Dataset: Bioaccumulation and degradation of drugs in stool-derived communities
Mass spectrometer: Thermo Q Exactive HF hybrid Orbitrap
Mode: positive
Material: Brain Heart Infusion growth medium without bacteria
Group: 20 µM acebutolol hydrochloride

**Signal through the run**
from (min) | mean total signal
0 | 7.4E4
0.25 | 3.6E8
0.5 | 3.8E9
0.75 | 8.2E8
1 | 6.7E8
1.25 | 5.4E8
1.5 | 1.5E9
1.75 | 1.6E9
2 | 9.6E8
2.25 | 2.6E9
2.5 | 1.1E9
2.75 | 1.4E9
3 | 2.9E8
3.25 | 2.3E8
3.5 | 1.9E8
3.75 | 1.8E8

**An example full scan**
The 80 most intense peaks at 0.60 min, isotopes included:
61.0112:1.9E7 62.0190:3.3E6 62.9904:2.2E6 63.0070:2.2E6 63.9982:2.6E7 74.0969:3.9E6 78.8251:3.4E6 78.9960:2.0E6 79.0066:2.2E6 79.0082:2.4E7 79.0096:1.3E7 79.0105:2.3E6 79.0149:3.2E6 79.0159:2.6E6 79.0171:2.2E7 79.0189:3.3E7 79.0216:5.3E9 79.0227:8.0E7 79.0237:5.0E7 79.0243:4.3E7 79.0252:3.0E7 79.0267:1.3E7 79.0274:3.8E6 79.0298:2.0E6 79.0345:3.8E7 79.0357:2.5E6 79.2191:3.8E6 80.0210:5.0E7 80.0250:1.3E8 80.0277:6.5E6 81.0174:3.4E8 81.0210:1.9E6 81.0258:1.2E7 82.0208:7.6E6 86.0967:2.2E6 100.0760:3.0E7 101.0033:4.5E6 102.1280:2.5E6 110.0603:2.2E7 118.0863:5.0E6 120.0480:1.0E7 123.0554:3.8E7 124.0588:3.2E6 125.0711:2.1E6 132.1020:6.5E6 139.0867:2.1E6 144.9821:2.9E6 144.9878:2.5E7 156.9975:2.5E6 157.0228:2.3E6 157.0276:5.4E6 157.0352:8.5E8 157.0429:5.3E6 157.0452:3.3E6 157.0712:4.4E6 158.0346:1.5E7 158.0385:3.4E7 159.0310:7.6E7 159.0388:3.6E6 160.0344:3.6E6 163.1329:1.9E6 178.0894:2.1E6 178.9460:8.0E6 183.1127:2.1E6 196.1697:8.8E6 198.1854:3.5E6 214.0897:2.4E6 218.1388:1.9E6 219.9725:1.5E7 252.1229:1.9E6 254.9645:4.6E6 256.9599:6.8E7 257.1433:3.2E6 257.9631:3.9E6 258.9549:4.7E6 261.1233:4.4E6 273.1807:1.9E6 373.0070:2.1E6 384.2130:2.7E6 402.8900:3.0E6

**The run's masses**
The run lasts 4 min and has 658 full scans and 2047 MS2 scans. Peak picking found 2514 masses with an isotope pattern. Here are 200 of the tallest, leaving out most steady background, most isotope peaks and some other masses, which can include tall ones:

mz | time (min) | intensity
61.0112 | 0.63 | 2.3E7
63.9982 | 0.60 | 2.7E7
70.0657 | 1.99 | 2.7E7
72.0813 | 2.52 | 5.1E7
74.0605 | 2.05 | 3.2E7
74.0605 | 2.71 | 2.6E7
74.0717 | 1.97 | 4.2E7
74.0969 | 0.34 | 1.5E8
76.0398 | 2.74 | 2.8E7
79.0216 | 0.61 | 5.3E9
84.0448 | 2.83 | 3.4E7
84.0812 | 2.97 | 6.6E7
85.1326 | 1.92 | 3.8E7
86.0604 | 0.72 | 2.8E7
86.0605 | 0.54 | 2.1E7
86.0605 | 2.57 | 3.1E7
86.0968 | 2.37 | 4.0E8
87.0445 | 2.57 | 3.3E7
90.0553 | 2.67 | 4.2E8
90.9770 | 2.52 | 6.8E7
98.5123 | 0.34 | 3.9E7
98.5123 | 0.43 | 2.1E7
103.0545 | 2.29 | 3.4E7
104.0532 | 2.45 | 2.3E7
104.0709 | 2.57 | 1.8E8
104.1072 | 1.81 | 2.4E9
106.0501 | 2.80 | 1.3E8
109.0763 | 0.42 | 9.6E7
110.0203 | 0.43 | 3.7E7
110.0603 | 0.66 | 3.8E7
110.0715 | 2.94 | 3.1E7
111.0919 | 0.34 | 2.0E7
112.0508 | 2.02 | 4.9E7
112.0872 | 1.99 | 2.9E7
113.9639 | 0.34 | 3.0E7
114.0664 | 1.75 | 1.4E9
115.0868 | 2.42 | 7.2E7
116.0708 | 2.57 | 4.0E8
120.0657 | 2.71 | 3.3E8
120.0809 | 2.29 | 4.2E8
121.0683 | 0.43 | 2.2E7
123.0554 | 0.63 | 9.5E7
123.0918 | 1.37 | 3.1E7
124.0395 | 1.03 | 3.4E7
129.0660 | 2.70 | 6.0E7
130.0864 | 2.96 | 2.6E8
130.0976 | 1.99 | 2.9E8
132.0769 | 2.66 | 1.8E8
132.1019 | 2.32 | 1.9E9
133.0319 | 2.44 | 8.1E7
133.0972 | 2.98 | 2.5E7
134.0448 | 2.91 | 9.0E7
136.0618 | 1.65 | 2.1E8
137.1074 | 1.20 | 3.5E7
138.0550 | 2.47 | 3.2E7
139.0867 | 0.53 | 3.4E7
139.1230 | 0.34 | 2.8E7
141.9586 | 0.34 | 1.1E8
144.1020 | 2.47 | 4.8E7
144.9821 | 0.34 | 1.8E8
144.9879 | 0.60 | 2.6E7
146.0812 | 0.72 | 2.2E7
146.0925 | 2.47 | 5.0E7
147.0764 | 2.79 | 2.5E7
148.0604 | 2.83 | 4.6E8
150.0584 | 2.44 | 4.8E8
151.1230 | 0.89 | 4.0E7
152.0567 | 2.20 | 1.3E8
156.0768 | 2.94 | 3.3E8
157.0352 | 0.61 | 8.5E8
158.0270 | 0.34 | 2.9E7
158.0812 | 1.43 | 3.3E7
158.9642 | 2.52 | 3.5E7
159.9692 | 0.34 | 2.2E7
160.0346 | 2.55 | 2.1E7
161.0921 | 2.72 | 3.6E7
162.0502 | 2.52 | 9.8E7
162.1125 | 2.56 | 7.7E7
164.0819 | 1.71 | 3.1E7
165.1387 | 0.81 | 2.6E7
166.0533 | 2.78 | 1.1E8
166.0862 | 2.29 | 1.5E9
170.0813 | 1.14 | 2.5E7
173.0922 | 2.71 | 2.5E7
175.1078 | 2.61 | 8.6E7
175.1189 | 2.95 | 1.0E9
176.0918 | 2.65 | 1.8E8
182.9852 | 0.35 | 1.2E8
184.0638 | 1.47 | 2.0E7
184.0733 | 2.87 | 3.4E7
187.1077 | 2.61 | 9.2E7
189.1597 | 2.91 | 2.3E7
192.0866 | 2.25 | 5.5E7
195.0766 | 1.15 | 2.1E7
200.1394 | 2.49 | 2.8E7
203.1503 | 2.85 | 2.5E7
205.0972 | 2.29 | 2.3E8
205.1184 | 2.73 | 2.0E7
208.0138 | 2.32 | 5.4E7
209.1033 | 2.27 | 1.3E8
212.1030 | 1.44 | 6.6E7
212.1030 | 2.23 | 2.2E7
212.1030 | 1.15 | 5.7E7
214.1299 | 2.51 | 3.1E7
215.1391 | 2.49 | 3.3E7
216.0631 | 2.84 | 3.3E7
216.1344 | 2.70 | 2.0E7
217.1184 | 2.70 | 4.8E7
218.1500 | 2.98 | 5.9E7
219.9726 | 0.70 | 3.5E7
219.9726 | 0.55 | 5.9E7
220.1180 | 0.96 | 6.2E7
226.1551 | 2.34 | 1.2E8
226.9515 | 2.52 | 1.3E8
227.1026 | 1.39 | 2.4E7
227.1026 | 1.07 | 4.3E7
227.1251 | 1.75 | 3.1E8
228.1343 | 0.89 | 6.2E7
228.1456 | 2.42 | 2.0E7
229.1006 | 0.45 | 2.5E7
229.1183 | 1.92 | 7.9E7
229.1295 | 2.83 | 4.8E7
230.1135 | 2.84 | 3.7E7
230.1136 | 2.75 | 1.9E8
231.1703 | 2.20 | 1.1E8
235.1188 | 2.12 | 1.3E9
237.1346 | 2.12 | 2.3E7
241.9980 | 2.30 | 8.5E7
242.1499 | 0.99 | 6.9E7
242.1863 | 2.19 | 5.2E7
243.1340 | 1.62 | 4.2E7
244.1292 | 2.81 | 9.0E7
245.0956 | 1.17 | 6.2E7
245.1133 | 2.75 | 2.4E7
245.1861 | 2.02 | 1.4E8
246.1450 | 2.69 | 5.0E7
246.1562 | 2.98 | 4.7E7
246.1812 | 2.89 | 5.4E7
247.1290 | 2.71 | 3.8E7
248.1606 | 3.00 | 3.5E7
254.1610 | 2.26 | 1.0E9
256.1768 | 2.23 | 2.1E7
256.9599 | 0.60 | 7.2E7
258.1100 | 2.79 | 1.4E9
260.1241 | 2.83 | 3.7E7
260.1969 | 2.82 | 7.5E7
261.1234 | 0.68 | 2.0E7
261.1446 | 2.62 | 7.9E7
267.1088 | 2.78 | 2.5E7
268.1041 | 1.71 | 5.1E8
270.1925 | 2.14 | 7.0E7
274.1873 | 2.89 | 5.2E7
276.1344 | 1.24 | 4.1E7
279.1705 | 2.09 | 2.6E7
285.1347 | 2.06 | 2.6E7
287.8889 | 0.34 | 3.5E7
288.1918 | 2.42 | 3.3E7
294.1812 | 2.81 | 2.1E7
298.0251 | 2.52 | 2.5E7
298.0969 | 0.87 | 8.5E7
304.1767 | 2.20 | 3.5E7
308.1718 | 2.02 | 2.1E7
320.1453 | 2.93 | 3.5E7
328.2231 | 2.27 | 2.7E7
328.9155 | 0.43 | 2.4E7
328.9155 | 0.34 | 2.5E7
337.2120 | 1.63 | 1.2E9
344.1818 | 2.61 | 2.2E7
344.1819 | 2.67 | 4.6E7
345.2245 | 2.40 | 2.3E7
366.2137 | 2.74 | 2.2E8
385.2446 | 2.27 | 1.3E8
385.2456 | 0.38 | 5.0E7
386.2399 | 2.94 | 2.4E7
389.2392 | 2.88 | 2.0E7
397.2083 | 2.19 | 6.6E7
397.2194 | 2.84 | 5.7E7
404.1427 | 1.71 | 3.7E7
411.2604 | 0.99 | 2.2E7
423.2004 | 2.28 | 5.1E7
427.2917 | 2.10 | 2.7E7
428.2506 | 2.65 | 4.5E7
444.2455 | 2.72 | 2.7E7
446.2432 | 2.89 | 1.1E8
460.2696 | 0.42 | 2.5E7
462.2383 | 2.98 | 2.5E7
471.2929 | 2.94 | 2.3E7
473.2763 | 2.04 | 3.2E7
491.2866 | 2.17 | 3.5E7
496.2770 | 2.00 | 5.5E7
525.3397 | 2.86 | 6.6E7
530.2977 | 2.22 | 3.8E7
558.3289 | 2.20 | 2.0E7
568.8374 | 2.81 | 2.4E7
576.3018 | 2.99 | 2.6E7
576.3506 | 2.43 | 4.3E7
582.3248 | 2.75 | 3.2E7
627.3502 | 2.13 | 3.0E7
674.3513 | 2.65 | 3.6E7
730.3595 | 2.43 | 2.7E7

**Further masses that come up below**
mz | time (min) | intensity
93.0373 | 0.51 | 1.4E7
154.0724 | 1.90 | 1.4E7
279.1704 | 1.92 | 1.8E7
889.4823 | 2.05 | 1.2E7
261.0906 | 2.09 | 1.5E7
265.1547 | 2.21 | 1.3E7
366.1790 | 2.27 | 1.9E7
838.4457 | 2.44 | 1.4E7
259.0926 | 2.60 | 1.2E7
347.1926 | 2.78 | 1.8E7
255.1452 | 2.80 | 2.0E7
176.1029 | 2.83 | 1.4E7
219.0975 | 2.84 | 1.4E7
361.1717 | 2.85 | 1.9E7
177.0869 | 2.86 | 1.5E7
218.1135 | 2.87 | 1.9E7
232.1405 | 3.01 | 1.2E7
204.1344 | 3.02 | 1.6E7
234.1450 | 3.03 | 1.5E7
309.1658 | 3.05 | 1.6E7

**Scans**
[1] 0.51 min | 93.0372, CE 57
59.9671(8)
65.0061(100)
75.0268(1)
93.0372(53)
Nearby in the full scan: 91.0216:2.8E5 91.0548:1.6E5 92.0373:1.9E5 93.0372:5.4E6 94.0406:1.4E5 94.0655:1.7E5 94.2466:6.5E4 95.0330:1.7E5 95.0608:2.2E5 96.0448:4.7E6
Tentatively 1-methylsulfinylethane, CCS(C)=O (C3H8OS, [M+H]+). Confidence 0.51.
Chance of each structure for C3H8OS [M+H]+:
  1-methylsulfinylethane, CCS(C)=O: 51%
  other: 49%
Assigned peaks:
  m/z 65.0061 CH5OS+ (loss of C2H4)
  m/z 93.0372 C3H9OS+ precursor

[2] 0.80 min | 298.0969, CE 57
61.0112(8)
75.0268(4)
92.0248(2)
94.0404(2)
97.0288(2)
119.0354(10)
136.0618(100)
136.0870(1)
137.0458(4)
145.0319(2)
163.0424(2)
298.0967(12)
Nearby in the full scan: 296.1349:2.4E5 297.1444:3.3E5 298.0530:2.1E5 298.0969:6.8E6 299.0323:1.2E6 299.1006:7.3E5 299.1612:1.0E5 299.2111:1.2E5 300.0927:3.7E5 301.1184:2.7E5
[M+H]+, C11H15N5O3S, CSCC1OC(n2cnc3c(N)ncnc32)C(O)C1O, 5'-methylthioadenosine [level 2] A positional isomer or stereoisomer could give the same spectrum. Class: 5-deoxyribonucleosides.
Assigned peaks:
  m/z 61.0112 C2H5S+
  m/z 75.0268 C3H7S+
  m/z 94.0404 C4H4N3+
  m/z 97.0288 C5H5O2+
  m/z 119.0354 C5H3N4+
  m/z 136.0618 C5H6N5+ protonated adenine
  m/z 136.0870 C7H10N3+
  m/z 137.0458 C5H5N4O+
  m/z 298.0967 C11H16N5O3S+ precursor

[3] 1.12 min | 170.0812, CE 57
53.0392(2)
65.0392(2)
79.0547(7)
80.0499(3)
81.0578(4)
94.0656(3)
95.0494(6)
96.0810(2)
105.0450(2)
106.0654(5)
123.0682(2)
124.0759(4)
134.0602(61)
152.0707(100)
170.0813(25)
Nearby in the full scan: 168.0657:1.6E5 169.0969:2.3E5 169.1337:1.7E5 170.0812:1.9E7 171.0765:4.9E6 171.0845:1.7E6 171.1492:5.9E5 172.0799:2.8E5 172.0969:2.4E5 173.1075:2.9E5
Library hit: pyridoxine; C8H11NO3; [M+H]+; c1(CO)c(CO)cnc(C)c1O. Class: Pyridines and derivatives.
Assigned peaks:
  m/z 79.0547 C6H7+ (loss of C2H5NO3)
  m/z 80.0499 C5H6N+ (loss of C3H6O3)
  m/z 94.0656 C6H8N+ (loss of C2H4O3)
  m/z 95.0494 C6H7O+ (loss of C2H5NO2)
  m/z 96.0810 C6H10N+ (loss of C2H2O3)
  m/z 106.0654 C7H8N+ (loss of CH2O2 + H2O)
  m/z 124.0759 C7H10NO+ (loss of CH2O2)
  m/z 134.0602 C8H8NO+ (loss of 2 H2O)
  m/z 152.0707 C8H10NO2+ (loss of H2O)
  m/z 170.0813 C8H12NO3+ precursor

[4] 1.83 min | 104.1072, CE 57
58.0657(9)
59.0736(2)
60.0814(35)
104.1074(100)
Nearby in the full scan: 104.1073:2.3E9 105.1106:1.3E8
Best structure, with high confidence: Choline, C[N+](C)(C)CCO (C5H14NO, [M]+). Confidence 0.93. Class: Organonitrogen compounds.
Chance of each structure for C5H14NO [M]+:
  Choline, C[N+](C)(C)CCO: 93%
  other: 7%
Assigned peaks:
  m/z 58.0657 C3H8N+ dimethyliminium
  m/z 60.0814 C3H10N+ protonated trimethylamine
  m/z 104.1074 C5H14NO+ precursor

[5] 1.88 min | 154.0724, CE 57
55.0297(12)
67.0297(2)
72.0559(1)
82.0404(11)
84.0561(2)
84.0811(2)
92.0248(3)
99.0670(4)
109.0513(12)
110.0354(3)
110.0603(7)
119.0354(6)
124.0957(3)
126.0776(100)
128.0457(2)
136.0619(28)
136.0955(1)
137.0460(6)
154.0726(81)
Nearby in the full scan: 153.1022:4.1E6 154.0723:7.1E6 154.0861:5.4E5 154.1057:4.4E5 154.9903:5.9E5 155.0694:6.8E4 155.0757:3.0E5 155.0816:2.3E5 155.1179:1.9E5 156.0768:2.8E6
C5H7N5O, [M+H]+, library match (level 2). SMILES C(=O)Nc1c(N)ncnc1N. Class: Organoheterocyclic compounds / Diazines.
Assigned peaks:
  m/z 55.0297 C2H3N2+ (loss of C3H5N3O)
  m/z 67.0297 C3H3N2+ (loss of C2H5N3O)
  m/z 82.0404 C3H4N3+ (loss of C2H4N2O)
  m/z 84.0561 C3H6N3+ (loss of C2H2N2O)
  m/z 92.0248 C4H2N3+ (loss of CH6N2O)
  m/z 109.0513 C4H5N4+ (loss of CH3NO)
  m/z 110.0354 C4H4N3O+ (loss of CH4N2)
  m/z 119.0354 C5H3N4+ (loss of H2O + NH3)
  m/z 136.0619 C5H6N5+ (loss of H2O)
  m/z 137.0460 C5H5N4O+ (loss of NH3)
  m/z 154.0726 C5H8N5O+ precursor

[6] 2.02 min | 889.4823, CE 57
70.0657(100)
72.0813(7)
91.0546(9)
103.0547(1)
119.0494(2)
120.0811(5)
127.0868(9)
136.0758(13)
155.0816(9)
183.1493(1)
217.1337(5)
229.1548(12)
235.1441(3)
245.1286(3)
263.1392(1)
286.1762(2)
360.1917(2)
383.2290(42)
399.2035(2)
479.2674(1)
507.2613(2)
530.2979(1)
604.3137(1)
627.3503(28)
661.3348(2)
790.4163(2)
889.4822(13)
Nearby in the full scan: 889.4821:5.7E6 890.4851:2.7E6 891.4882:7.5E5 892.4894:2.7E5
[M+H]+ of C46H64N8O10; a weak lead is CCC(C)C(NC(=O)C1CCCN1C(=O)CNC(=O)C1CCCN1C(=O)C(Cc1ccccc1)NC(=O)C1CCCN1C(=O)C(Cc1ccc(O)cc1)NC(=O)C(N)C(C)C)C(=O)O or something close to it. Confidence 0.52. Class: Carboxylic acids and derivatives.
Chance of each structure for C46H64N8O10 [M+H]+:
  CCC(C)C(NC(=O)C1CCCN1C(=O)CNC(=O)C1CCCN1C(=O)C(Cc1ccccc1)NC(=O)C1CCCN1C(=O)C(Cc1ccc(O)cc1)NC(=O)C(N)C(C)C)C(=O)O: 23%
  CCC(C)C(NC(=O)C1CCCN1C(=O)CNC(=O)C1CCCN1C(=O)C(Cc1ccccc1)NC(=O)C1CCCN1C(=O)C(NC(=O)C(N)Cc1ccc(O)cc1)C(C)C)C(=O)O (in silico): 3%
  other: 74%
Assigned peaks:
  m/z 70.0657 C4H8N+
  m/z 72.0813 C4H10N+
  m/z 91.0546 C7H7+
  m/z 120.0811 C8H10N+
  m/z 127.0868 C6H11N2O+
  m/z 136.0758 C8H10NO+
  m/z 155.0816 C7H11N2O2+
  m/z 217.1337 C13H17N2O+
  m/z 229.1548 C11H21N2O3+
  m/z 889.4822 C46H65N8O10+ precursor

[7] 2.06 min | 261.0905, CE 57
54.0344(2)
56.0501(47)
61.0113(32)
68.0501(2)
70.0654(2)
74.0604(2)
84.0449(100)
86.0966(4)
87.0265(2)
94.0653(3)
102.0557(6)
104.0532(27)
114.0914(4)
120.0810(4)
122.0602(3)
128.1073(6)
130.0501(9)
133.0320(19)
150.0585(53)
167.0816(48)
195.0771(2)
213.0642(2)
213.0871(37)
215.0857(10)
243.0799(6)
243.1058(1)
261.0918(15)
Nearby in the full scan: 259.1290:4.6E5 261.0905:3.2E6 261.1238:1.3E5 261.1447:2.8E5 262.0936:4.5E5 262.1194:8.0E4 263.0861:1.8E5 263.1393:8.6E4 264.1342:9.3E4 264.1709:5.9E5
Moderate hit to PyroGlu-Met, CSCCC(NC(=O)C1CCC(=O)N1)C(=O)O; C10H16N2O4S as [M+H]+. The formula is firmer than the structure. Belongs to Carboxylic acids and derivatives.
Assigned peaks:
  m/z 84.0449 C4H6NO+
  m/z 86.0966 C5H12N+
  m/z 94.0653 C6H8N+
  m/z 102.0557 C4H8NO2+
  m/z 104.0532 C4H10NS+
  m/z 120.0810 C8H10N+
  m/z 122.0602 C7H8NO+
  m/z 130.0501 C5H8NO3+
  m/z 133.0320 C5H9O2S+
  m/z 150.0585 C5H12NO2S+
  m/z 167.0816 C8H11N2O2+ (loss of C2H6O2S)
  m/z 195.0771 C9H11N2O3+
  m/z 213.0871 C9H13N2O4+ (loss of CH4S)
  m/z 215.0857 C9H15N2O2S+ (loss of CH2O2)
  m/z 243.0799 C10H15N2O3S+ (loss of H2O)
  m/z 261.0918 C10H17N2O4S+ precursor

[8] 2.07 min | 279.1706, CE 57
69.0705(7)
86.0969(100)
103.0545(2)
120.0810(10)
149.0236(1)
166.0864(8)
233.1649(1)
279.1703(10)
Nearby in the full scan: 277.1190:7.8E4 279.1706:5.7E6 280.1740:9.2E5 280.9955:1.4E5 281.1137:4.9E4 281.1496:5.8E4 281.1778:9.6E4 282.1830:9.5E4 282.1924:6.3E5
[M+H]+ of C15H22N2O3; a weak lead is H-Leu-Phe-OH, CC(C)CC(N)C(=O)NC(Cc1ccccc1)C(=O)O or something close to it. Confidence 0.52. Class: Carboxylic acids and derivatives.
Assigned peaks:
  m/z 69.0705 C5H9+
  m/z 86.0969 C5H12N+
  m/z 120.0810 C8H10N+
  m/z 166.0864 C9H12NO2+
  m/z 279.1703 C15H23N2O3+ precursor

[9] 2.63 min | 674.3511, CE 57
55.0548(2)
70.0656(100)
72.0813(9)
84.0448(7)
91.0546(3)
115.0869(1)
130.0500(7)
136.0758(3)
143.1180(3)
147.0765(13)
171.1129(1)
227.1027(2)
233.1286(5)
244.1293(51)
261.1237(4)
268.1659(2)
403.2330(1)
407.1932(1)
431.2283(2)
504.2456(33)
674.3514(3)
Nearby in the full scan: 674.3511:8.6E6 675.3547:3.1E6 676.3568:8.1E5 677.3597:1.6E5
[M+H]+ of C32H47N7O9; a weak lead is CC(N)C(=O)NC(C(=O)N1CCCC1C(=O)NC(Cc1ccc(O)cc1)C(=O)N1CCCC1C(=O)NC(CCC(N)=O)C(=O)O)C(C)C or something close to it. Confidence 0.55. Class: Carboxylic acids and derivatives.
Assigned peaks:
  m/z 70.0656 C4H8N+
  m/z 72.0813 C4H10N+
  m/z 84.0448 C4H6NO+
  m/z 130.0500 C5H8NO3+
  m/z 147.0765 C5H11N2O3+
  m/z 233.1286 C13H17N2O2+
  m/z 244.1293 C10H18N3O4+
  m/z 504.2456 C24H34N5O7+
  m/z 674.3514 C32H48N7O9+ precursor

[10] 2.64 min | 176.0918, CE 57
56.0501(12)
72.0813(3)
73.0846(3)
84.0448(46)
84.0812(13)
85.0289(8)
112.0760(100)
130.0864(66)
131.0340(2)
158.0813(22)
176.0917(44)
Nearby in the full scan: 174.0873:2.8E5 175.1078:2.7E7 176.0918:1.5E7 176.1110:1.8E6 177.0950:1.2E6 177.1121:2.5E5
Level 2: C7H13NO4 | [M+H]+ | CCNC(CCC(=O)O)C(=O)O.
Assigned peaks:
  m/z 84.0448 C4H6NO+ (loss of C3H8O3)
  m/z 84.0812 C5H10N+ (loss of C2H4O4)
  m/z 85.0289 C4H5O2+ (loss of C3H9NO2)
  m/z 112.0760 C6H10NO+ (loss of CH2O2 + H2O)
  m/z 130.0864 C6H12NO2+ (loss of CH2O2)
  m/z 131.0340 C5H7O4+ (loss of C2H7N)
  m/z 158.0813 C7H12NO3+ (loss of H2O)
  m/z 176.0917 C7H14NO4+ precursor

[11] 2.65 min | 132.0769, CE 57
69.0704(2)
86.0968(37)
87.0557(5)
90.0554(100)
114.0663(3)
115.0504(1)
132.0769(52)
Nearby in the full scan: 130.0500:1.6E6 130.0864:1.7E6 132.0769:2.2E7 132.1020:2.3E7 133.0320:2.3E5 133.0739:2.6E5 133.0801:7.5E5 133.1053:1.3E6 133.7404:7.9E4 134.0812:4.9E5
[M+H]+ of C4H9N3O2, probably Creatine, CN(CC(=O)O)C(=N)N. Confidence 0.89. Class: Carboxylic acids and derivatives. The spectrum may be mixed.
Chance of each structure for C4H9N3O2 [M+H]+:
  Creatine, CN(CC(=O)O)C(=N)N: 89%
  other: 11%
Assigned peaks:
  m/z 87.0557 C3H7N2O+ (loss of CH3NO)
  m/z 90.0554 C3H8NO2+ (loss of CH2N2)
  m/z 132.0769 C4H10N3O2+ precursor

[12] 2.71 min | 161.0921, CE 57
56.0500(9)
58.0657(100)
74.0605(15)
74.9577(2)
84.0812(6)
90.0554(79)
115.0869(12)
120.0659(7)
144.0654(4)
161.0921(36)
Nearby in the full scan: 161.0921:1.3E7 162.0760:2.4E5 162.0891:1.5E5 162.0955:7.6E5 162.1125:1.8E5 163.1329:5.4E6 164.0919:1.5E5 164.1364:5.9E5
Likely alanyl-L-alanine, CC(N)C(=O)NC(C)C(=O)O or a close isomer (C6H12N2O3, [M+H]+). Confidence 0.71. Class: Carboxylic acids and derivatives.
Assigned peaks:
  m/z 56.0500 C3H6N+
  m/z 58.0657 C3H8N+
  m/z 74.0605 C3H8NO+ (loss of C3H5NO2)
  m/z 84.0812 C5H10N+ (loss of CH3NO3)
  m/z 90.0554 C3H8NO2+ (loss of C3H5NO)
  m/z 115.0869 C5H11N2O+ (loss of CH2O2)
  m/z 120.0659 C4H10NO3+ (loss of C2H3N)
  m/z 161.0921 C6H13N2O3+ precursor

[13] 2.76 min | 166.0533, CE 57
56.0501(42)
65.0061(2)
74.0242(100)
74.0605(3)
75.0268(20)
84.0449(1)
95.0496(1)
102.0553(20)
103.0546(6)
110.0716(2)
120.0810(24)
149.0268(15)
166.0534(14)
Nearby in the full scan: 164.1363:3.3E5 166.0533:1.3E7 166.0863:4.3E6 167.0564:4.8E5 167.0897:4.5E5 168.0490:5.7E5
[M+H]+ of Methionine sulfoxide (C5H11NO3S); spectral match. CS(=O)CCC(N)C(=O)O. (Carboxylic acids and derivatives).
Assigned peaks:
  m/z 56.0501 C3H6N+
  m/z 74.0242 C2H4NO2+ (loss of C3H8OS)
  m/z 74.0605 C3H8NO+ (loss of C2H4O2S)
  m/z 84.0449 C4H6NO+
  m/z 102.0553 C4H8NO2+ from *CCC(N)C(=O)O
  m/z 149.0268 C5H9O3S+ (loss of NH3)
  m/z 166.0534 C5H12NO3S+ precursor

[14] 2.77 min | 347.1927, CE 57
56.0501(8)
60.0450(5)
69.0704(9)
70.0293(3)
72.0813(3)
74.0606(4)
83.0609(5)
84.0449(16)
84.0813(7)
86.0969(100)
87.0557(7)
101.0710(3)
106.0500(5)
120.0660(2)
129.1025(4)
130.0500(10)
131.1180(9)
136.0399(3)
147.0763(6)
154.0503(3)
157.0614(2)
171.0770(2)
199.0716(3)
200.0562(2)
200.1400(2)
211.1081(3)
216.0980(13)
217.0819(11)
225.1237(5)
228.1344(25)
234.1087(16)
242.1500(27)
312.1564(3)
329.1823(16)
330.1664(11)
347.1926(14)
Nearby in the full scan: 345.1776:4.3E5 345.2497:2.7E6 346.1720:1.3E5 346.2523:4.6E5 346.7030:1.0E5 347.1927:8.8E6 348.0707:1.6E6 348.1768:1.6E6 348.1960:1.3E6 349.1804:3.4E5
[M+H]+ of C14H26N4O6; a weak lead is Ile-Gln-Ser, CCC(C)C(N)C(=O)NC(CCC(N)=O)C(=O)NC(CO)C(=O)O or something close to it. Confidence 0.51. Class: Polypeptides.
Chance of each structure for C14H26N4O6 [M+H]+:
  Ile-Gln-Ser, CCC(C)C(N)C(=O)NC(CCC(N)=O)C(=O)NC(CO)C(=O)O: 20%
  Leu-Gln-Ser, CC(C)CC(N)C(=O)NC(CCC(N)=O)C(=O)NC(CO)C(=O)O: 12%
  other: 68%
Assigned peaks:
  m/z 56.0501 C3H6N+
  m/z 60.0450 C2H6NO+
  m/z 69.0704 C5H9+
  m/z 83.0609 C4H7N2+
  m/z 84.0449 C4H6NO+
  m/z 84.0813 C5H10N+
  m/z 86.0969 C5H12N+
  m/z 87.0557 C3H7N2O+
  m/z 106.0500 C3H8NO3+
  m/z 129.1025 C6H13N2O+
  m/z 130.0500 C5H8NO3+
  m/z 131.1180 C6H15N2O+
  m/z 147.0763 C5H11N2O3+
  m/z 216.0980 C8H14N3O4+
  m/z 217.0819 C8H13N2O5+
  m/z 225.1237 C11H17N2O3+
  m/z 228.1344 C10H18N3O3+
  m/z 234.1087 C8H16N3O5+
  m/z 242.1500 C11H20N3O3+
  m/z 329.1823 C14H25N4O5+ (loss of H2O)
  m/z 330.1664 C14H24N3O6+ (loss of NH3)
  m/z 347.1926 C14H27N4O6+ precursor

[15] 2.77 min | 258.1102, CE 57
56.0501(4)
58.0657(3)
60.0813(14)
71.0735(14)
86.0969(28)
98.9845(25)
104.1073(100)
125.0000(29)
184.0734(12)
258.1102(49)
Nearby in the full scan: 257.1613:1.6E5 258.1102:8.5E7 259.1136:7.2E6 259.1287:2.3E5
Neutral formula C8H20NO6P ([M+H]+); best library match Glycero-3-phosphocholine, SMILES C[N+](C)(C)CCOP(=O)([O-])OCC(O)CO. Belongs to Glycerophospholipids.
Assigned peaks:
  m/z 56.0501 C3H6N+
  m/z 58.0657 C3H8N+
  m/z 60.0813 C3H10N+
  m/z 86.0969 C5H12N+
  m/z 98.9845 H4O4P+
  m/z 104.1073 C5H14NO+
  m/z 125.0000 C2H6O4P+
  m/z 184.0734 C5H15NO4P+ (loss of C3H6O2)
  m/z 258.1102 C8H21NO6P+ precursor

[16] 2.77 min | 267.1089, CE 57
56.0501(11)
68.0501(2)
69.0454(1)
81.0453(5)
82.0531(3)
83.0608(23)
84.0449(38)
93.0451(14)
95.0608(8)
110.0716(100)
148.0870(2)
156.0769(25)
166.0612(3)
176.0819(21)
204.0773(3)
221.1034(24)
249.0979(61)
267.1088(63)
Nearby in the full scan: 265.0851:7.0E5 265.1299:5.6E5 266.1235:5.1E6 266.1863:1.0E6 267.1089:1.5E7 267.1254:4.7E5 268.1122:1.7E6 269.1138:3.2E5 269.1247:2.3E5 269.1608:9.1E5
[M+H]+ of C11H14N4O4; a weak lead is O=C1CCC(C(=O)NC(Cc2cnc[nH]2)C(=O)O)N1 or something close to it. Confidence 0.63. Class: Carboxylic acids and derivatives.
Assigned peaks:
  m/z 56.0501 C3H6N+
  m/z 81.0453 C4H5N2+
  m/z 83.0608 C4H7N2+
  m/z 84.0449 C4H6NO+
  m/z 93.0451 C5H5N2+
  m/z 95.0608 C5H7N2+
  m/z 110.0716 C5H8N3+
  m/z 156.0769 C6H10N3O2+
  m/z 176.0819 C9H10N3O+ (loss of C2H5NO3)
  m/z 221.1034 C10H13N4O2+ (loss of CH2O2)
  m/z 249.0979 C11H13N4O3+ (loss of H2O)
  m/z 267.1088 C11H15N4O4+ precursor

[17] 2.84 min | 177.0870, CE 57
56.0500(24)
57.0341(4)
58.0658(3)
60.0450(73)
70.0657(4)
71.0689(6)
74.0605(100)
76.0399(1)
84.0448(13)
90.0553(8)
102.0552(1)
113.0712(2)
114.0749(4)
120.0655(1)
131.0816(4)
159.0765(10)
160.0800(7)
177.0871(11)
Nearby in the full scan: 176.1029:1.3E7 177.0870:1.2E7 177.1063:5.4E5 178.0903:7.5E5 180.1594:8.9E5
[M+H]+ of C6H12N2O4; a weak lead is H-ser-ala-oh, CC(NC(=O)C(N)CO)C(=O)O or something close to it. Confidence 0.60. Class: Carboxylic acids and derivatives.
Assigned peaks:
  m/z 56.0500 C3H6N+
  m/z 57.0341 C3H5O+
  m/z 60.0450 C2H6NO+
  m/z 70.0657 C4H8N+
  m/z 74.0605 C3H8NO+
  m/z 84.0448 C4H6NO+ (loss of C2H7NO3)
  m/z 90.0553 C3H8NO2+ (loss of C3H5NO2)
  m/z 131.0816 C5H11N2O2+ (loss of CH2O2)
  m/z 159.0765 C6H11N2O3+ (loss of H2O)
  m/z 177.0871 C6H13N2O4+ precursor

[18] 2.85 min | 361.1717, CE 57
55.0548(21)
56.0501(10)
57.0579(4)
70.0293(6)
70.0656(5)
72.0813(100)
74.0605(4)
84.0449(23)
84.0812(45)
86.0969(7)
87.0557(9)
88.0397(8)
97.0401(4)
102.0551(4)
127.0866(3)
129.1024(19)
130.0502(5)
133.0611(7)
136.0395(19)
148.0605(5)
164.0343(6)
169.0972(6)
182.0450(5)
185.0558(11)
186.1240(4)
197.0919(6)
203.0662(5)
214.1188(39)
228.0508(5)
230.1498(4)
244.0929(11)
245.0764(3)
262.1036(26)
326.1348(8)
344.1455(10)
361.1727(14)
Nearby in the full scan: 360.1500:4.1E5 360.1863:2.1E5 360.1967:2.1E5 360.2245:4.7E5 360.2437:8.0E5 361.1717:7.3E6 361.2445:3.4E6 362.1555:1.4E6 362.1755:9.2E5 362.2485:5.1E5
[M+H]+ of C14H24N4O7; a weak lead is Val-Asn-Glu, CC(C)C(N)C(=O)NC(CC(N)=O)C(=O)NC(CCC(=O)O)C(=O)O or something close to it. Confidence 0.59.
Assigned peaks:
  m/z 55.0548 C4H7+
  m/z 56.0501 C3H6N+
  m/z 70.0293 C3H4NO+
  m/z 70.0656 C4H8N+
  m/z 72.0813 C4H10N+
  m/z 84.0449 C4H6NO+
  m/z 84.0812 C5H10N+
  m/z 86.0969 C5H12N+
  m/z 87.0557 C3H7N2O+
  m/z 88.0397 C3H6NO2+
  m/z 97.0401 C4H5N2O+
  m/z 102.0551 C4H8NO2+
  m/z 129.1024 C6H13N2O+
  m/z 130.0502 C5H8NO3+
  m/z 133.0611 C4H9N2O3+
  m/z 136.0395 C7H6NO2+
  m/z 148.0605 C5H10NO4+
  m/z 164.0343 C8H6NO3+
  m/z 169.0972 C8H13N2O2+
  m/z 182.0450 C8H8NO4+
  m/z 185.0558 C7H9N2O4+
  m/z 186.1240 C8H16N3O2+
  m/z 197.0919 C9H13N2O3+
  m/z 203.0662 C7H11N2O5+
  m/z 214.1188 C9H16N3O3+
  m/z 228.0508 C9H10NO6+
  m/z 244.0929 C9H14N3O5+
  m/z 262.1036 C9H16N3O6+ (loss of C5H9NO)
  m/z 326.1348 C14H20N3O6+ (loss of H2O + NH3)
  m/z 344.1455 C14H22N3O7+ (loss of NH3)
  m/z 361.1727 C14H25N4O7+ precursor

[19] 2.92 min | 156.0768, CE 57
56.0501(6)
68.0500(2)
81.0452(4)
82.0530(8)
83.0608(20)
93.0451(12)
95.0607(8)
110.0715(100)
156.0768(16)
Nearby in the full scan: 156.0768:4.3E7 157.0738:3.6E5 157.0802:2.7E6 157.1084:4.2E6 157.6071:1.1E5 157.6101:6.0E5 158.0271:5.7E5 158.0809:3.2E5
Neutral formula C6H9N3O2 ([M+H]+); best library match histidine, SMILES OC(=O)C(N)Cc1cnc[nH]1. Class: Carboxylic acids and derivatives.
Assigned peaks:
  m/z 56.0501 C3H6N+
  m/z 68.0500 C4H6N+ (loss of C2H4N2O2)
  m/z 81.0452 C4H5N2+ from *Cc1cnc[nH]1
  m/z 83.0608 C4H7N2+ from *Cc1cnc[nH]1
  m/z 93.0451 C5H5N2+ (loss of CH5NO2)
  m/z 95.0607 C5H7N2+ (loss of CH3NO2)
  m/z 110.0715 C5H8N3+ histidine immonium
  m/z 156.0768 C6H10N3O2+ precursor

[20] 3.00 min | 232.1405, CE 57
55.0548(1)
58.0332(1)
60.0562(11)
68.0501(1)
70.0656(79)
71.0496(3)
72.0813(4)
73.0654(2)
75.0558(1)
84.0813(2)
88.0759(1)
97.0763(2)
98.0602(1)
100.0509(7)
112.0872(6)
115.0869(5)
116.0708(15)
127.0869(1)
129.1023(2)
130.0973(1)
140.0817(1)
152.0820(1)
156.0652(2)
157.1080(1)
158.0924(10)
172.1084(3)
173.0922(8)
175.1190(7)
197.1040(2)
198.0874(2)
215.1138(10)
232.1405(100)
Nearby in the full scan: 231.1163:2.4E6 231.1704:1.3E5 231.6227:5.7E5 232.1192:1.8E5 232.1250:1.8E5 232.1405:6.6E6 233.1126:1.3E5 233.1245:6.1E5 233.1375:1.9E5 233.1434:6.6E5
[M+H]+ of C8H17N5O3; a weak lead is Gly-Arg, N=C(N)NCCCC(NC(=O)CN)C(=O)O or something close to it. Confidence 0.66. Class: Carboxylic acids and derivatives.
Assigned peaks:
  m/z 70.0656 C4H8N+
  m/z 71.0496 C4H7O+
  m/z 72.0813 C4H10N+
  m/z 100.0509 C3H6N3O+
  m/z 112.0872 C5H10N3+
  m/z 115.0869 C5H11N2O+
  m/z 116.0708 C5H10NO2+
  m/z 158.0924 C6H12N3O2+ (loss of C2H6N2O)
  m/z 172.1084 C7H14N3O2+ (loss of CH4N2O)
  m/z 173.0922 C7H13N2O3+ (loss of CH5N3)
  m/z 175.1190 C6H15N4O2+ (loss of C2H3NO)
  m/z 215.1138 C8H15N4O3+ (loss of NH3)
  m/z 232.1405 C8H18N5O3+ precursor

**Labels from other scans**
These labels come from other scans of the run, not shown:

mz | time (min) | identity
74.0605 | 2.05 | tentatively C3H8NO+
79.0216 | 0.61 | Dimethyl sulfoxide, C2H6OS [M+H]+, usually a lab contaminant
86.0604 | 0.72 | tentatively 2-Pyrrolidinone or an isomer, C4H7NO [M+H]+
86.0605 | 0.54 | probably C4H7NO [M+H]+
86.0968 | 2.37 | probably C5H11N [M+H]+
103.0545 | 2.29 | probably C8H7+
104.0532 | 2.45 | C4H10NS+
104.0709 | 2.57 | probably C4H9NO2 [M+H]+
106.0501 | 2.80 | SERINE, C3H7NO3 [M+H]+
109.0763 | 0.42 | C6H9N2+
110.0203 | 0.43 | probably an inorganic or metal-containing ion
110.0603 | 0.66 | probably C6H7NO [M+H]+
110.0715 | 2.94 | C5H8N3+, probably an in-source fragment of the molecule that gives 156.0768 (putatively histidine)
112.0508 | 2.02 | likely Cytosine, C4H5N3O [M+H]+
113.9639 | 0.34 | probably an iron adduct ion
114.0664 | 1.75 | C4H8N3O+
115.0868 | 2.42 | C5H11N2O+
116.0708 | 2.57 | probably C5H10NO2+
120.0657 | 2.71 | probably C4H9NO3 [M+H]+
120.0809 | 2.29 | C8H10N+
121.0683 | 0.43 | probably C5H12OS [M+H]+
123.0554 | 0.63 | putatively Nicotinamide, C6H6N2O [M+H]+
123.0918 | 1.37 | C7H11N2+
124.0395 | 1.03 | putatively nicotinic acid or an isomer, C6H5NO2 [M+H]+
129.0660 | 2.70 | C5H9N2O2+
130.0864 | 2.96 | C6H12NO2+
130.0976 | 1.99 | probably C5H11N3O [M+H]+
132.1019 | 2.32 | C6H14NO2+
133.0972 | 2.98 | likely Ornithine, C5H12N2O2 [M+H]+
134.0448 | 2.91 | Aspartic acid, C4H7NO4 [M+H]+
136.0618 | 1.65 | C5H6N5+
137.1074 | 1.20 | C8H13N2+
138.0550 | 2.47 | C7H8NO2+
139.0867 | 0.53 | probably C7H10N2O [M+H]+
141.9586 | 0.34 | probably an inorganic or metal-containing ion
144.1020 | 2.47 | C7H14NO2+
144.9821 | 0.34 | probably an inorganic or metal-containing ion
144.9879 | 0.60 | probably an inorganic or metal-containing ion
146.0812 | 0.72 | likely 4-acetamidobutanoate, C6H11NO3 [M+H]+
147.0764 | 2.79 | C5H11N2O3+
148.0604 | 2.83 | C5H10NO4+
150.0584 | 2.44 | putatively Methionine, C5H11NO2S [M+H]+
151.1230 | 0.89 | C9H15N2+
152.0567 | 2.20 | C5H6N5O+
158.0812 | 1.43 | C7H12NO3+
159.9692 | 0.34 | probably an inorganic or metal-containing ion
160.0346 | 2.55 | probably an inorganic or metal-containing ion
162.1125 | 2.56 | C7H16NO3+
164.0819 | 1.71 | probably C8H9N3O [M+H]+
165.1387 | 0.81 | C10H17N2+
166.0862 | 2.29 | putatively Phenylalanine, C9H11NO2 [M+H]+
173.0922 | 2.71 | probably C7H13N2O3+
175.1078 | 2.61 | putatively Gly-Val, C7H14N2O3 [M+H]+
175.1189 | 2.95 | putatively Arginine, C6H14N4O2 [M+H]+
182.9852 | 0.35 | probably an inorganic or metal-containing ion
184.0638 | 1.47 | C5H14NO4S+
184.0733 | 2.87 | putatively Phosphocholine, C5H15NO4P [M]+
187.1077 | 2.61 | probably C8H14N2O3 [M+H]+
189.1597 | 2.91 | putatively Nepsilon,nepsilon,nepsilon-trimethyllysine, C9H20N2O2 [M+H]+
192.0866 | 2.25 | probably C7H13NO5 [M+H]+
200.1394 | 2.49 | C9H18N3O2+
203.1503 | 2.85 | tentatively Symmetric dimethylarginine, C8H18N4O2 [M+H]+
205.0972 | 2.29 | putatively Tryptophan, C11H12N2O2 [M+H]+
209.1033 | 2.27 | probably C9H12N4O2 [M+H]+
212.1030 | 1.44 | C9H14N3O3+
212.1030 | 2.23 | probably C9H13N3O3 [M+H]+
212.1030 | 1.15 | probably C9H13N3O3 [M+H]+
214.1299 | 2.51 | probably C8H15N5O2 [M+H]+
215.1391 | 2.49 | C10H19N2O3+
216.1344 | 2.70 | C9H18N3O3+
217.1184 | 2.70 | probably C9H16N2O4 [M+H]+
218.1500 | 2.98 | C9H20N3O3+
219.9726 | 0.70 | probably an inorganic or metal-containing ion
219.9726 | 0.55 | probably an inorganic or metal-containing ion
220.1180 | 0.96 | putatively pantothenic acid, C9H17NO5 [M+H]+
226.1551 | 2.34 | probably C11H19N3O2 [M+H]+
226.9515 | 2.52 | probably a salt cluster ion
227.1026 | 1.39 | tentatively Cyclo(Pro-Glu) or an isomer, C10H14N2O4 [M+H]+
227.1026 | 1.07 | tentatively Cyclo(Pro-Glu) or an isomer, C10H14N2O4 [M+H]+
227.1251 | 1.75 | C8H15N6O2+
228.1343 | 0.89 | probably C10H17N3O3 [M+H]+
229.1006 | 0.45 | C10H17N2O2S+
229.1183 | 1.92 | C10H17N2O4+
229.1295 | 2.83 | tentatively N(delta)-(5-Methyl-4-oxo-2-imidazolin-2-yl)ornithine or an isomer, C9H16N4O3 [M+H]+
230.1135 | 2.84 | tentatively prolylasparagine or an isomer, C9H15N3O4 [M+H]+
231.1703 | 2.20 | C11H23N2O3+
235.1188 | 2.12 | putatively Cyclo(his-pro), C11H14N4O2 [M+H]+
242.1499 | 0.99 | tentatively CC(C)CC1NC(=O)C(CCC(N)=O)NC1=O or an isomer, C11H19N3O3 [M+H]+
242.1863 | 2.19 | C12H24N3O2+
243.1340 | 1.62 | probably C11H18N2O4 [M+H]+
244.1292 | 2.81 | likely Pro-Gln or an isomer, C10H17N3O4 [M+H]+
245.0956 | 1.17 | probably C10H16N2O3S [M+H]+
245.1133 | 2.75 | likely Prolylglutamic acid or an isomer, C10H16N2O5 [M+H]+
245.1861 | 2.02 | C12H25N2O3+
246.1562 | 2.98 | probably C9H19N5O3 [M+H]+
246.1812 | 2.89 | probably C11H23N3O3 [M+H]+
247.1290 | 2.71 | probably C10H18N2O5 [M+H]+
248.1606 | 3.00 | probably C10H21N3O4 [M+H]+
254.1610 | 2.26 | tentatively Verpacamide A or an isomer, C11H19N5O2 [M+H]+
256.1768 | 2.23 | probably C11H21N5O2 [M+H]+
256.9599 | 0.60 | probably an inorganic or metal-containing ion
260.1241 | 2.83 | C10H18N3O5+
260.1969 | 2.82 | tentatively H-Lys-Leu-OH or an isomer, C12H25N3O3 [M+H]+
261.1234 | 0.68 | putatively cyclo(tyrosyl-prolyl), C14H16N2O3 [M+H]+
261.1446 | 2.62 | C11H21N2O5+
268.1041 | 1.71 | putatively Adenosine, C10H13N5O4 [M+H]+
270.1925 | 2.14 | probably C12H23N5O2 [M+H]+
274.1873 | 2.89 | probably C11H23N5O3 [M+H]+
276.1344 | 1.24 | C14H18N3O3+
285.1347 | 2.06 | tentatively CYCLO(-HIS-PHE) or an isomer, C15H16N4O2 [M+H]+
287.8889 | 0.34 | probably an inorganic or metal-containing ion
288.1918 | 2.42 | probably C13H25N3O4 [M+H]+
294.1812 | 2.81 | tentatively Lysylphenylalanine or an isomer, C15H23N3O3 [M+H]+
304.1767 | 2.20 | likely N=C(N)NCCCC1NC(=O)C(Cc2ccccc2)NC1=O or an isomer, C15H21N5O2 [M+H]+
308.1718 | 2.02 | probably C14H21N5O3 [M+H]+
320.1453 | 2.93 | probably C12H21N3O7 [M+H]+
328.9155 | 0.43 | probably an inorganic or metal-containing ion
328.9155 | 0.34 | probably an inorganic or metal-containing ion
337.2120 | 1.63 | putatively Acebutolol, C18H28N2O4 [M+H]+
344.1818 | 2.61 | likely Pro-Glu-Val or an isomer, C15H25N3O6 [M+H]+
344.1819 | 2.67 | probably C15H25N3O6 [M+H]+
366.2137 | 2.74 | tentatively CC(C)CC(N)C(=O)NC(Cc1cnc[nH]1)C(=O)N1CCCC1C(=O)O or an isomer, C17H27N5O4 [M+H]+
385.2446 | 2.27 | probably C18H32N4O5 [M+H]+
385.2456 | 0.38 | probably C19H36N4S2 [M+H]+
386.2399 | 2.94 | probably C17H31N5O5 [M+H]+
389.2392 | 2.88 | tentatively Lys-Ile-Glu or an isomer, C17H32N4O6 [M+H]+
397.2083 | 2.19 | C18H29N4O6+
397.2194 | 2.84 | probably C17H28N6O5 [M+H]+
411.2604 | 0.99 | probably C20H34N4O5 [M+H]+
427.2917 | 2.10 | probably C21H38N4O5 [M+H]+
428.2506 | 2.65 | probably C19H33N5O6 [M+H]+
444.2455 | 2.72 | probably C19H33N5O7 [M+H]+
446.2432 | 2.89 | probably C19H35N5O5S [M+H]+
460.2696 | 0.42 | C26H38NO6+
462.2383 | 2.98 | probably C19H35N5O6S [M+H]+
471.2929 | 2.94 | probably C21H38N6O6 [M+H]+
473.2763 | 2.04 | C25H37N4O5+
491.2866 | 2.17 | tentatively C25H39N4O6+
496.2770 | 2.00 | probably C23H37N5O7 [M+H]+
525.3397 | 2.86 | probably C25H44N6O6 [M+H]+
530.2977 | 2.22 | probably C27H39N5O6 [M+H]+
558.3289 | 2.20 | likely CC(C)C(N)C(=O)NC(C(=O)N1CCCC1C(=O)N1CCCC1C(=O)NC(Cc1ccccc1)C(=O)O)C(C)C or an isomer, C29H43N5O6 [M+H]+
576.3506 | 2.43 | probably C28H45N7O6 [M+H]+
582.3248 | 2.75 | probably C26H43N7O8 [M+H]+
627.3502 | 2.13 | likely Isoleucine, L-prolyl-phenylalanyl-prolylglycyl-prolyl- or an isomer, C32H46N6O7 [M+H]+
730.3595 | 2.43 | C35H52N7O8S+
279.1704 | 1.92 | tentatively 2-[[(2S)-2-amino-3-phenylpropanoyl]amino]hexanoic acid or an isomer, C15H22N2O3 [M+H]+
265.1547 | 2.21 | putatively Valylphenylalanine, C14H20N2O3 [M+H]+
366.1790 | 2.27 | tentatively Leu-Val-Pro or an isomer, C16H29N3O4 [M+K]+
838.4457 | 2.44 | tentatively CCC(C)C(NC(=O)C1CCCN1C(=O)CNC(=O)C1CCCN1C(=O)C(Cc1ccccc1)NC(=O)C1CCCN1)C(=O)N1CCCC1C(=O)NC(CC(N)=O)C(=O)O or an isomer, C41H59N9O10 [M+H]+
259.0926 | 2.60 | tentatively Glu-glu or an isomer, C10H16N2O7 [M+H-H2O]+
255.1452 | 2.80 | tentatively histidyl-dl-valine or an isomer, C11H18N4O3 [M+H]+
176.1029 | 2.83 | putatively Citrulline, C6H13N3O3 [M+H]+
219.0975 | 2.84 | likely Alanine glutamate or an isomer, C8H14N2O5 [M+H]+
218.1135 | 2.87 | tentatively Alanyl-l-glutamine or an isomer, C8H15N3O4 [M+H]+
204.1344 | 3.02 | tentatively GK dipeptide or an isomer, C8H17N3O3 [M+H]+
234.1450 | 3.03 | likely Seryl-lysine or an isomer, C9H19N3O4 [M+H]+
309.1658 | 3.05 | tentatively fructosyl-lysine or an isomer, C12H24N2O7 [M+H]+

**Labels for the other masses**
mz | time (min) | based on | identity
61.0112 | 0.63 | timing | probably [M+H-H2O]+ of the molecule that gives 79.0216 (Dimethyl sulfoxide), usually a lab contaminant
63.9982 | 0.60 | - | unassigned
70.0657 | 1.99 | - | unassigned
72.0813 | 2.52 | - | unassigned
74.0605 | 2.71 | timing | probably an in-source fragment of the molecule that gives 161.0921 (likely alanyl-L-alanine or an isomer)
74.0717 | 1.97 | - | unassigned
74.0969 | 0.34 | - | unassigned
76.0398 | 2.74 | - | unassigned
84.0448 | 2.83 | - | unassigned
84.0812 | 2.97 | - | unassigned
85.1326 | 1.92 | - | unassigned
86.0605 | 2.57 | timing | probably [M+H-H2O]+ of the molecule that gives 104.0709 (C4H9NO2)
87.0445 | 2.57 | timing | probably [M+H-NH3]+ of the molecule that gives 104.0709 (C4H9NO2)
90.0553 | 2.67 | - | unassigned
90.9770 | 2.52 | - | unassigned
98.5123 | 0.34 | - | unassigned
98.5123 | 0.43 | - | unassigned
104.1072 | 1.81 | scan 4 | Choline, C5H14NO [M]+
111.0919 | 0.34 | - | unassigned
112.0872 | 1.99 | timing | probably [M+H-H2O]+ of the molecule that gives 130.0976 (C5H11N3O)
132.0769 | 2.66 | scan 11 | likely Creatine, C4H9N3O2 [M+H]+ (the spectrum may be mixed)
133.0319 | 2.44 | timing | probably [M+H-NH3]+ of the molecule that gives 150.0584 (putatively Methionine)
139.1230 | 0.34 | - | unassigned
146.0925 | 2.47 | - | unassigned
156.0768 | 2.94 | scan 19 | putatively histidine, C6H9N3O2 [M+H]+
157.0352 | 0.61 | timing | probably [2M+H]+ of the molecule that gives 79.0216 (Dimethyl sulfoxide), usually a lab contaminant
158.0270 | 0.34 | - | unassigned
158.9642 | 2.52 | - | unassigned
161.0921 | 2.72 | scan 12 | likely alanyl-L-alanine or an isomer, C6H12N2O3 [M+H]+
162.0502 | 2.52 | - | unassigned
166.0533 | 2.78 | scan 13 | putatively Methionine sulfoxide, C5H11NO3S [M+H]+
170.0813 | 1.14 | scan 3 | putatively pyridoxine, C8H11NO3 [M+H]+
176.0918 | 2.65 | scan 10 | putatively CCNC(CCC(=O)O)C(=O)O, C7H13NO4 [M+H]+
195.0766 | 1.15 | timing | probably [M+H-NH3]+ of the molecule that gives 212.1030 (C9H13N3O3)
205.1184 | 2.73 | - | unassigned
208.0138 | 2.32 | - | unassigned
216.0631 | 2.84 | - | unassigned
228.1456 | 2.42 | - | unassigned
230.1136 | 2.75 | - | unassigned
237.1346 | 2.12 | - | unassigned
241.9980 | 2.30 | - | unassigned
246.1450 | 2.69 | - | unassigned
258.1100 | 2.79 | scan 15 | putatively Glycero-3-phosphocholine, C8H20NO6P [M+H]+
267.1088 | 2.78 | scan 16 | tentatively O=C1CCC(C(=O)NC(Cc2cnc[nH]2)C(=O)O)N1 or an isomer, C11H14N4O4 [M+H]+
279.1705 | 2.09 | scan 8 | tentatively H-Leu-Phe-OH or an isomer, C15H22N2O3 [M+H]+
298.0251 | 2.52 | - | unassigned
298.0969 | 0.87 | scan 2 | putatively 5'-methylthioadenosine, C11H15N5O3S [M+H]+
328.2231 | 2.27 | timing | probably [M+H]+ of the molecule that gives 366.1790 (tentatively Leu-Val-Pro or an isomer)
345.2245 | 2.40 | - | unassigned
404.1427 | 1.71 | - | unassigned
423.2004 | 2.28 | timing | probably [M+K]+ of the molecule that gives 385.2446 (C18H32N4O5)
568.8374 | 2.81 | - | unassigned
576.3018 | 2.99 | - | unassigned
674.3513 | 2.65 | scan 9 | tentatively CC(N)C(=O)NC(C(=O)N1CCCC1C(=O)NC(Cc1ccc(O)cc1)C(=O)N1CCCC1C(=O)NC(CCC(N)=O)C(=O)O)C(C)C or an isomer, C32H47N7O9 [M+H]+
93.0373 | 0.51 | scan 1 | tentatively 1-methylsulfinylethane, C3H8OS [M+H]+
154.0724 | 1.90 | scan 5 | putatively Nc1ncnc(N)c1NC=O, C5H7N5O [M+H]+
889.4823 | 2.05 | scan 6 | tentatively CCC(C)C(NC(=O)C1CCCN1C(=O)CNC(=O)C1CCCN1C(=O)C(Cc1ccccc1)NC(=O)C1CCCN1C(=O)C(Cc1ccc(O)cc1)NC(=O)C(N)C(C)C)C(=O)O or an isomer, C46H64N8O10 [M+H]+
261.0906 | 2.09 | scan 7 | tentatively PyroGlu-Met or an isomer, C10H16N2O4S [M+H]+
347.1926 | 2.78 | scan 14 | tentatively Ile-Gln-Ser or an isomer, C14H26N4O6 [M+H]+
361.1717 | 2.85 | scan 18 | tentatively Val-Asn-Glu or an isomer, C14H24N4O7 [M+H]+
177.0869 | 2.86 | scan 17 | tentatively H-ser-ala-oh or an isomer, C6H12N2O4 [M+H]+
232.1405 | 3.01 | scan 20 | tentatively Gly-Arg or an isomer, C8H17N5O3 [M+H]+

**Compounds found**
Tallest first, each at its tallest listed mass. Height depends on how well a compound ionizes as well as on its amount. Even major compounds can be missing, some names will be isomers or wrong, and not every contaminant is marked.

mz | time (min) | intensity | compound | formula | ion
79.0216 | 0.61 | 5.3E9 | Dimethyl sulfoxide, usually a lab contaminant | C2H6OS | [M+H]+
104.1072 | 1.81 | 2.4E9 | Choline | C5H14NO | [M]+
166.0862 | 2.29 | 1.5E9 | putatively Phenylalanine | C9H11NO2 | [M+H]+
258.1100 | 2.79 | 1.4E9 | putatively Glycero-3-phosphocholine | C8H20NO6P | [M+H]+
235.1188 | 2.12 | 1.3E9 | putatively Cyclo(his-pro) | C11H14N4O2 | [M+H]+
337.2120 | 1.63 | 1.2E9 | putatively Acebutolol | C18H28N2O4 | [M+H]+
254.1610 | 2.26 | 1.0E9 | tentatively Verpacamide A or an isomer | C11H19N5O2 | [M+H]+
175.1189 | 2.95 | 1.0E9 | putatively Arginine | C6H14N4O2 | [M+H]+
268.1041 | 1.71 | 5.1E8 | putatively Adenosine | C10H13N5O4 | [M+H]+
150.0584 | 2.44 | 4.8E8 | putatively Methionine | C5H11NO2S | [M+H]+
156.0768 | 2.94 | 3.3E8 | putatively histidine | C6H9N3O2 | [M+H]+
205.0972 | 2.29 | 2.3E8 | putatively Tryptophan | C11H12N2O2 | [M+H]+
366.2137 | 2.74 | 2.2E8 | tentatively CC(C)CC(N)C(=O)NC(Cc1cnc[nH]1)C(=O)N1CCCC1C(=O)O or an isomer | C17H27N5O4 | [M+H]+
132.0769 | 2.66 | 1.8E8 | likely Creatine (the spectrum may be mixed) | C4H9N3O2 | [M+H]+
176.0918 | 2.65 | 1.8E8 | putatively CCNC(CCC(=O)O)C(=O)O | C7H13NO4 | [M+H]+
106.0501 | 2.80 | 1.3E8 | SERINE | C3H7NO3 | [M+H]+
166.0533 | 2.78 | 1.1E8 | putatively Methionine sulfoxide | C5H11NO3S | [M+H]+
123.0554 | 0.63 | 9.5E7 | putatively Nicotinamide | C6H6N2O | [M+H]+
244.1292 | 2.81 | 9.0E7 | likely Pro-Gln or an isomer | C10H17N3O4 | [M+H]+
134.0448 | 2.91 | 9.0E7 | Aspartic acid | C4H7NO4 | [M+H]+
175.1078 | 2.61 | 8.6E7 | putatively Gly-Val | C7H14N2O3 | [M+H]+
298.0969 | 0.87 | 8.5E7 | putatively 5'-methylthioadenosine | C11H15N5O3S | [M+H]+
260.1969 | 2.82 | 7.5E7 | tentatively H-Lys-Leu-OH or an isomer | C12H25N3O3 | [M+H]+
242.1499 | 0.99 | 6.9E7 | tentatively CC(C)CC1NC(=O)C(CCC(N)=O)NC1=O or an isomer | C11H19N3O3 | [M+H]+
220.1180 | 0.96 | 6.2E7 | putatively pantothenic acid | C9H17NO5 | [M+H]+
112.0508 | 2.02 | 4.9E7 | likely Cytosine | C4H5N3O | [M+H]+
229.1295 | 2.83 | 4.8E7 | tentatively N(delta)-(5-Methyl-4-oxo-2-imidazolin-2-yl)ornithine or an isomer | C9H16N4O3 | [M+H]+
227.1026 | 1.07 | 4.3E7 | tentatively Cyclo(Pro-Glu) or an isomer | C10H14N2O4 | [M+H]+
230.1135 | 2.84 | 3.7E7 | tentatively prolylasparagine or an isomer | C9H15N3O4 | [M+H]+
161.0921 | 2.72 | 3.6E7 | likely alanyl-L-alanine or an isomer | C6H12N2O3 | [M+H]+
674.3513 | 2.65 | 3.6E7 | tentatively CC(N)C(=O)NC(C(=O)N1CCCC1C(=O)NC(Cc1ccc(O)cc1)C(=O)N1CCCC1C(=O)NC(CCC(N)=O)C(=O)O)C(C)C or an isomer | C32H47N7O9 | [M+H]+
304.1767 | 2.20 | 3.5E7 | likely N=C(N)NCCCC1NC(=O)C(Cc2ccccc2)NC1=O or an isomer | C15H21N5O2 | [M+H]+
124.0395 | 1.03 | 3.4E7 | putatively nicotinic acid or an isomer | C6H5NO2 | [M+H]+
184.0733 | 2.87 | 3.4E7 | putatively Phosphocholine | C5H15NO4P | [M]+
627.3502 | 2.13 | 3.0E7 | likely Isoleucine, L-prolyl-phenylalanyl-prolylglycyl-prolyl- or an isomer | C32H46N6O7 | [M+H]+
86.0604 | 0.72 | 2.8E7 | tentatively 2-Pyrrolidinone or an isomer | C4H7NO | [M+H]+
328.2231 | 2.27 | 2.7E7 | tentatively Leu-Val-Pro or an isomer | C16H29N3O4 | probably [M+H]+
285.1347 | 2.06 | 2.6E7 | tentatively CYCLO(-HIS-PHE) or an isomer | C15H16N4O2 | [M+H]+
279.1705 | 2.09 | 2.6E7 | tentatively H-Leu-Phe-OH or an isomer | C15H22N2O3 | [M+H]+
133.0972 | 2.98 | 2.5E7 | likely Ornithine | C5H12N2O2 | [M+H]+
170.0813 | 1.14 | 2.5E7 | putatively pyridoxine | C8H11NO3 | [M+H]+
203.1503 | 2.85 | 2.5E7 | tentatively Symmetric dimethylarginine | C8H18N4O2 | [M+H]+
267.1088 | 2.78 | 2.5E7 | tentatively O=C1CCC(C(=O)NC(Cc2cnc[nH]2)C(=O)O)N1 or an isomer | C11H14N4O4 | [M+H]+
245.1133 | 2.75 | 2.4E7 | likely Prolylglutamic acid or an isomer | C10H16N2O5 | [M+H]+
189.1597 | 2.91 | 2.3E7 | putatively Nepsilon,nepsilon,nepsilon-trimethyllysine | C9H20N2O2 | [M+H]+
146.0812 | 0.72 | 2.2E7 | likely 4-acetamidobutanoate | C6H11NO3 | [M+H]+
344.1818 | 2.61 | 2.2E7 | likely Pro-Glu-Val or an isomer | C15H25N3O6 | [M+H]+
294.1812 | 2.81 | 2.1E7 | tentatively Lysylphenylalanine or an isomer | C15H23N3O3 | [M+H]+
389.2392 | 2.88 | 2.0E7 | tentatively Lys-Ile-Glu or an isomer | C17H32N4O6 | [M+H]+
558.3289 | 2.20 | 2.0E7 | likely CC(C)C(N)C(=O)NC(C(=O)N1CCCC1C(=O)N1CCCC1C(=O)NC(Cc1ccccc1)C(=O)O)C(C)C or an isomer | C29H43N5O6 | [M+H]+
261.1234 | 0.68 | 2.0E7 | putatively cyclo(tyrosyl-prolyl) | C14H16N2O3 | [M+H]+
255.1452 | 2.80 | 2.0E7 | tentatively histidyl-dl-valine or an isomer | C11H18N4O3 | [M+H]+
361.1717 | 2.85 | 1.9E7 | tentatively Val-Asn-Glu or an isomer | C14H24N4O7 | [M+H]+
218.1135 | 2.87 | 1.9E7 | tentatively Alanyl-l-glutamine or an isomer | C8H15N3O4 | [M+H]+
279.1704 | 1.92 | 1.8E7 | tentatively 2-[[(2S)-2-amino-3-phenylpropanoyl]amino]hexanoic acid or an isomer | C15H22N2O3 | [M+H]+
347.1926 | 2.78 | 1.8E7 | tentatively Ile-Gln-Ser or an isomer | C14H26N4O6 | [M+H]+
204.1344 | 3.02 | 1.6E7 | tentatively GK dipeptide or an isomer | C8H17N3O3 | [M+H]+
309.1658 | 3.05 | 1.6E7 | tentatively fructosyl-lysine or an isomer | C12H24N2O7 | [M+H]+
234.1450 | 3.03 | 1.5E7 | likely Seryl-lysine or an isomer | C9H19N3O4 | [M+H]+
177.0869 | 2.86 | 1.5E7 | tentatively H-ser-ala-oh or an isomer | C6H12N2O4 | [M+H]+
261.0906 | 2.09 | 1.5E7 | tentatively PyroGlu-Met or an isomer | C10H16N2O4S | [M+H]+
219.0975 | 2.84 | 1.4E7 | likely Alanine glutamate or an isomer | C8H14N2O5 | [M+H]+
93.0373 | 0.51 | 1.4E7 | tentatively 1-methylsulfinylethane | C3H8OS | [M+H]+
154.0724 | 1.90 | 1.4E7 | putatively Nc1ncnc(N)c1NC=O | C5H7N5O | [M+H]+
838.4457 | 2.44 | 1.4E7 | tentatively CCC(C)C(NC(=O)C1CCCN1C(=O)CNC(=O)C1CCCN1C(=O)C(Cc1ccccc1)NC(=O)C1CCCN1)C(=O)N1CCCC1C(=O)NC(CC(N)=O)C(=O)O or an isomer | C41H59N9O10 | [M+H]+
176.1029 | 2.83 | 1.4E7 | putatively Citrulline | C6H13N3O3 | [M+H]+
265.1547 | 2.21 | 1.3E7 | putatively Valylphenylalanine | C14H20N2O3 | [M+H]+
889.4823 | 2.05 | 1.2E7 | tentatively CCC(C)C(NC(=O)C1CCCN1C(=O)CNC(=O)C1CCCN1C(=O)C(Cc1ccccc1)NC(=O)C1CCCN1C(=O)C(Cc1ccc(O)cc1)NC(=O)C(N)C(C)C)C(=O)O or an isomer | C46H64N8O10 | [M+H]+
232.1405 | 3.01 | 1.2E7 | tentatively Gly-Arg or an isomer | C8H17N5O3 | [M+H]+
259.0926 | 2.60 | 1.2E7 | tentatively Glu-glu or an isomer | C10H16N2O7 | [M+H-H2O]+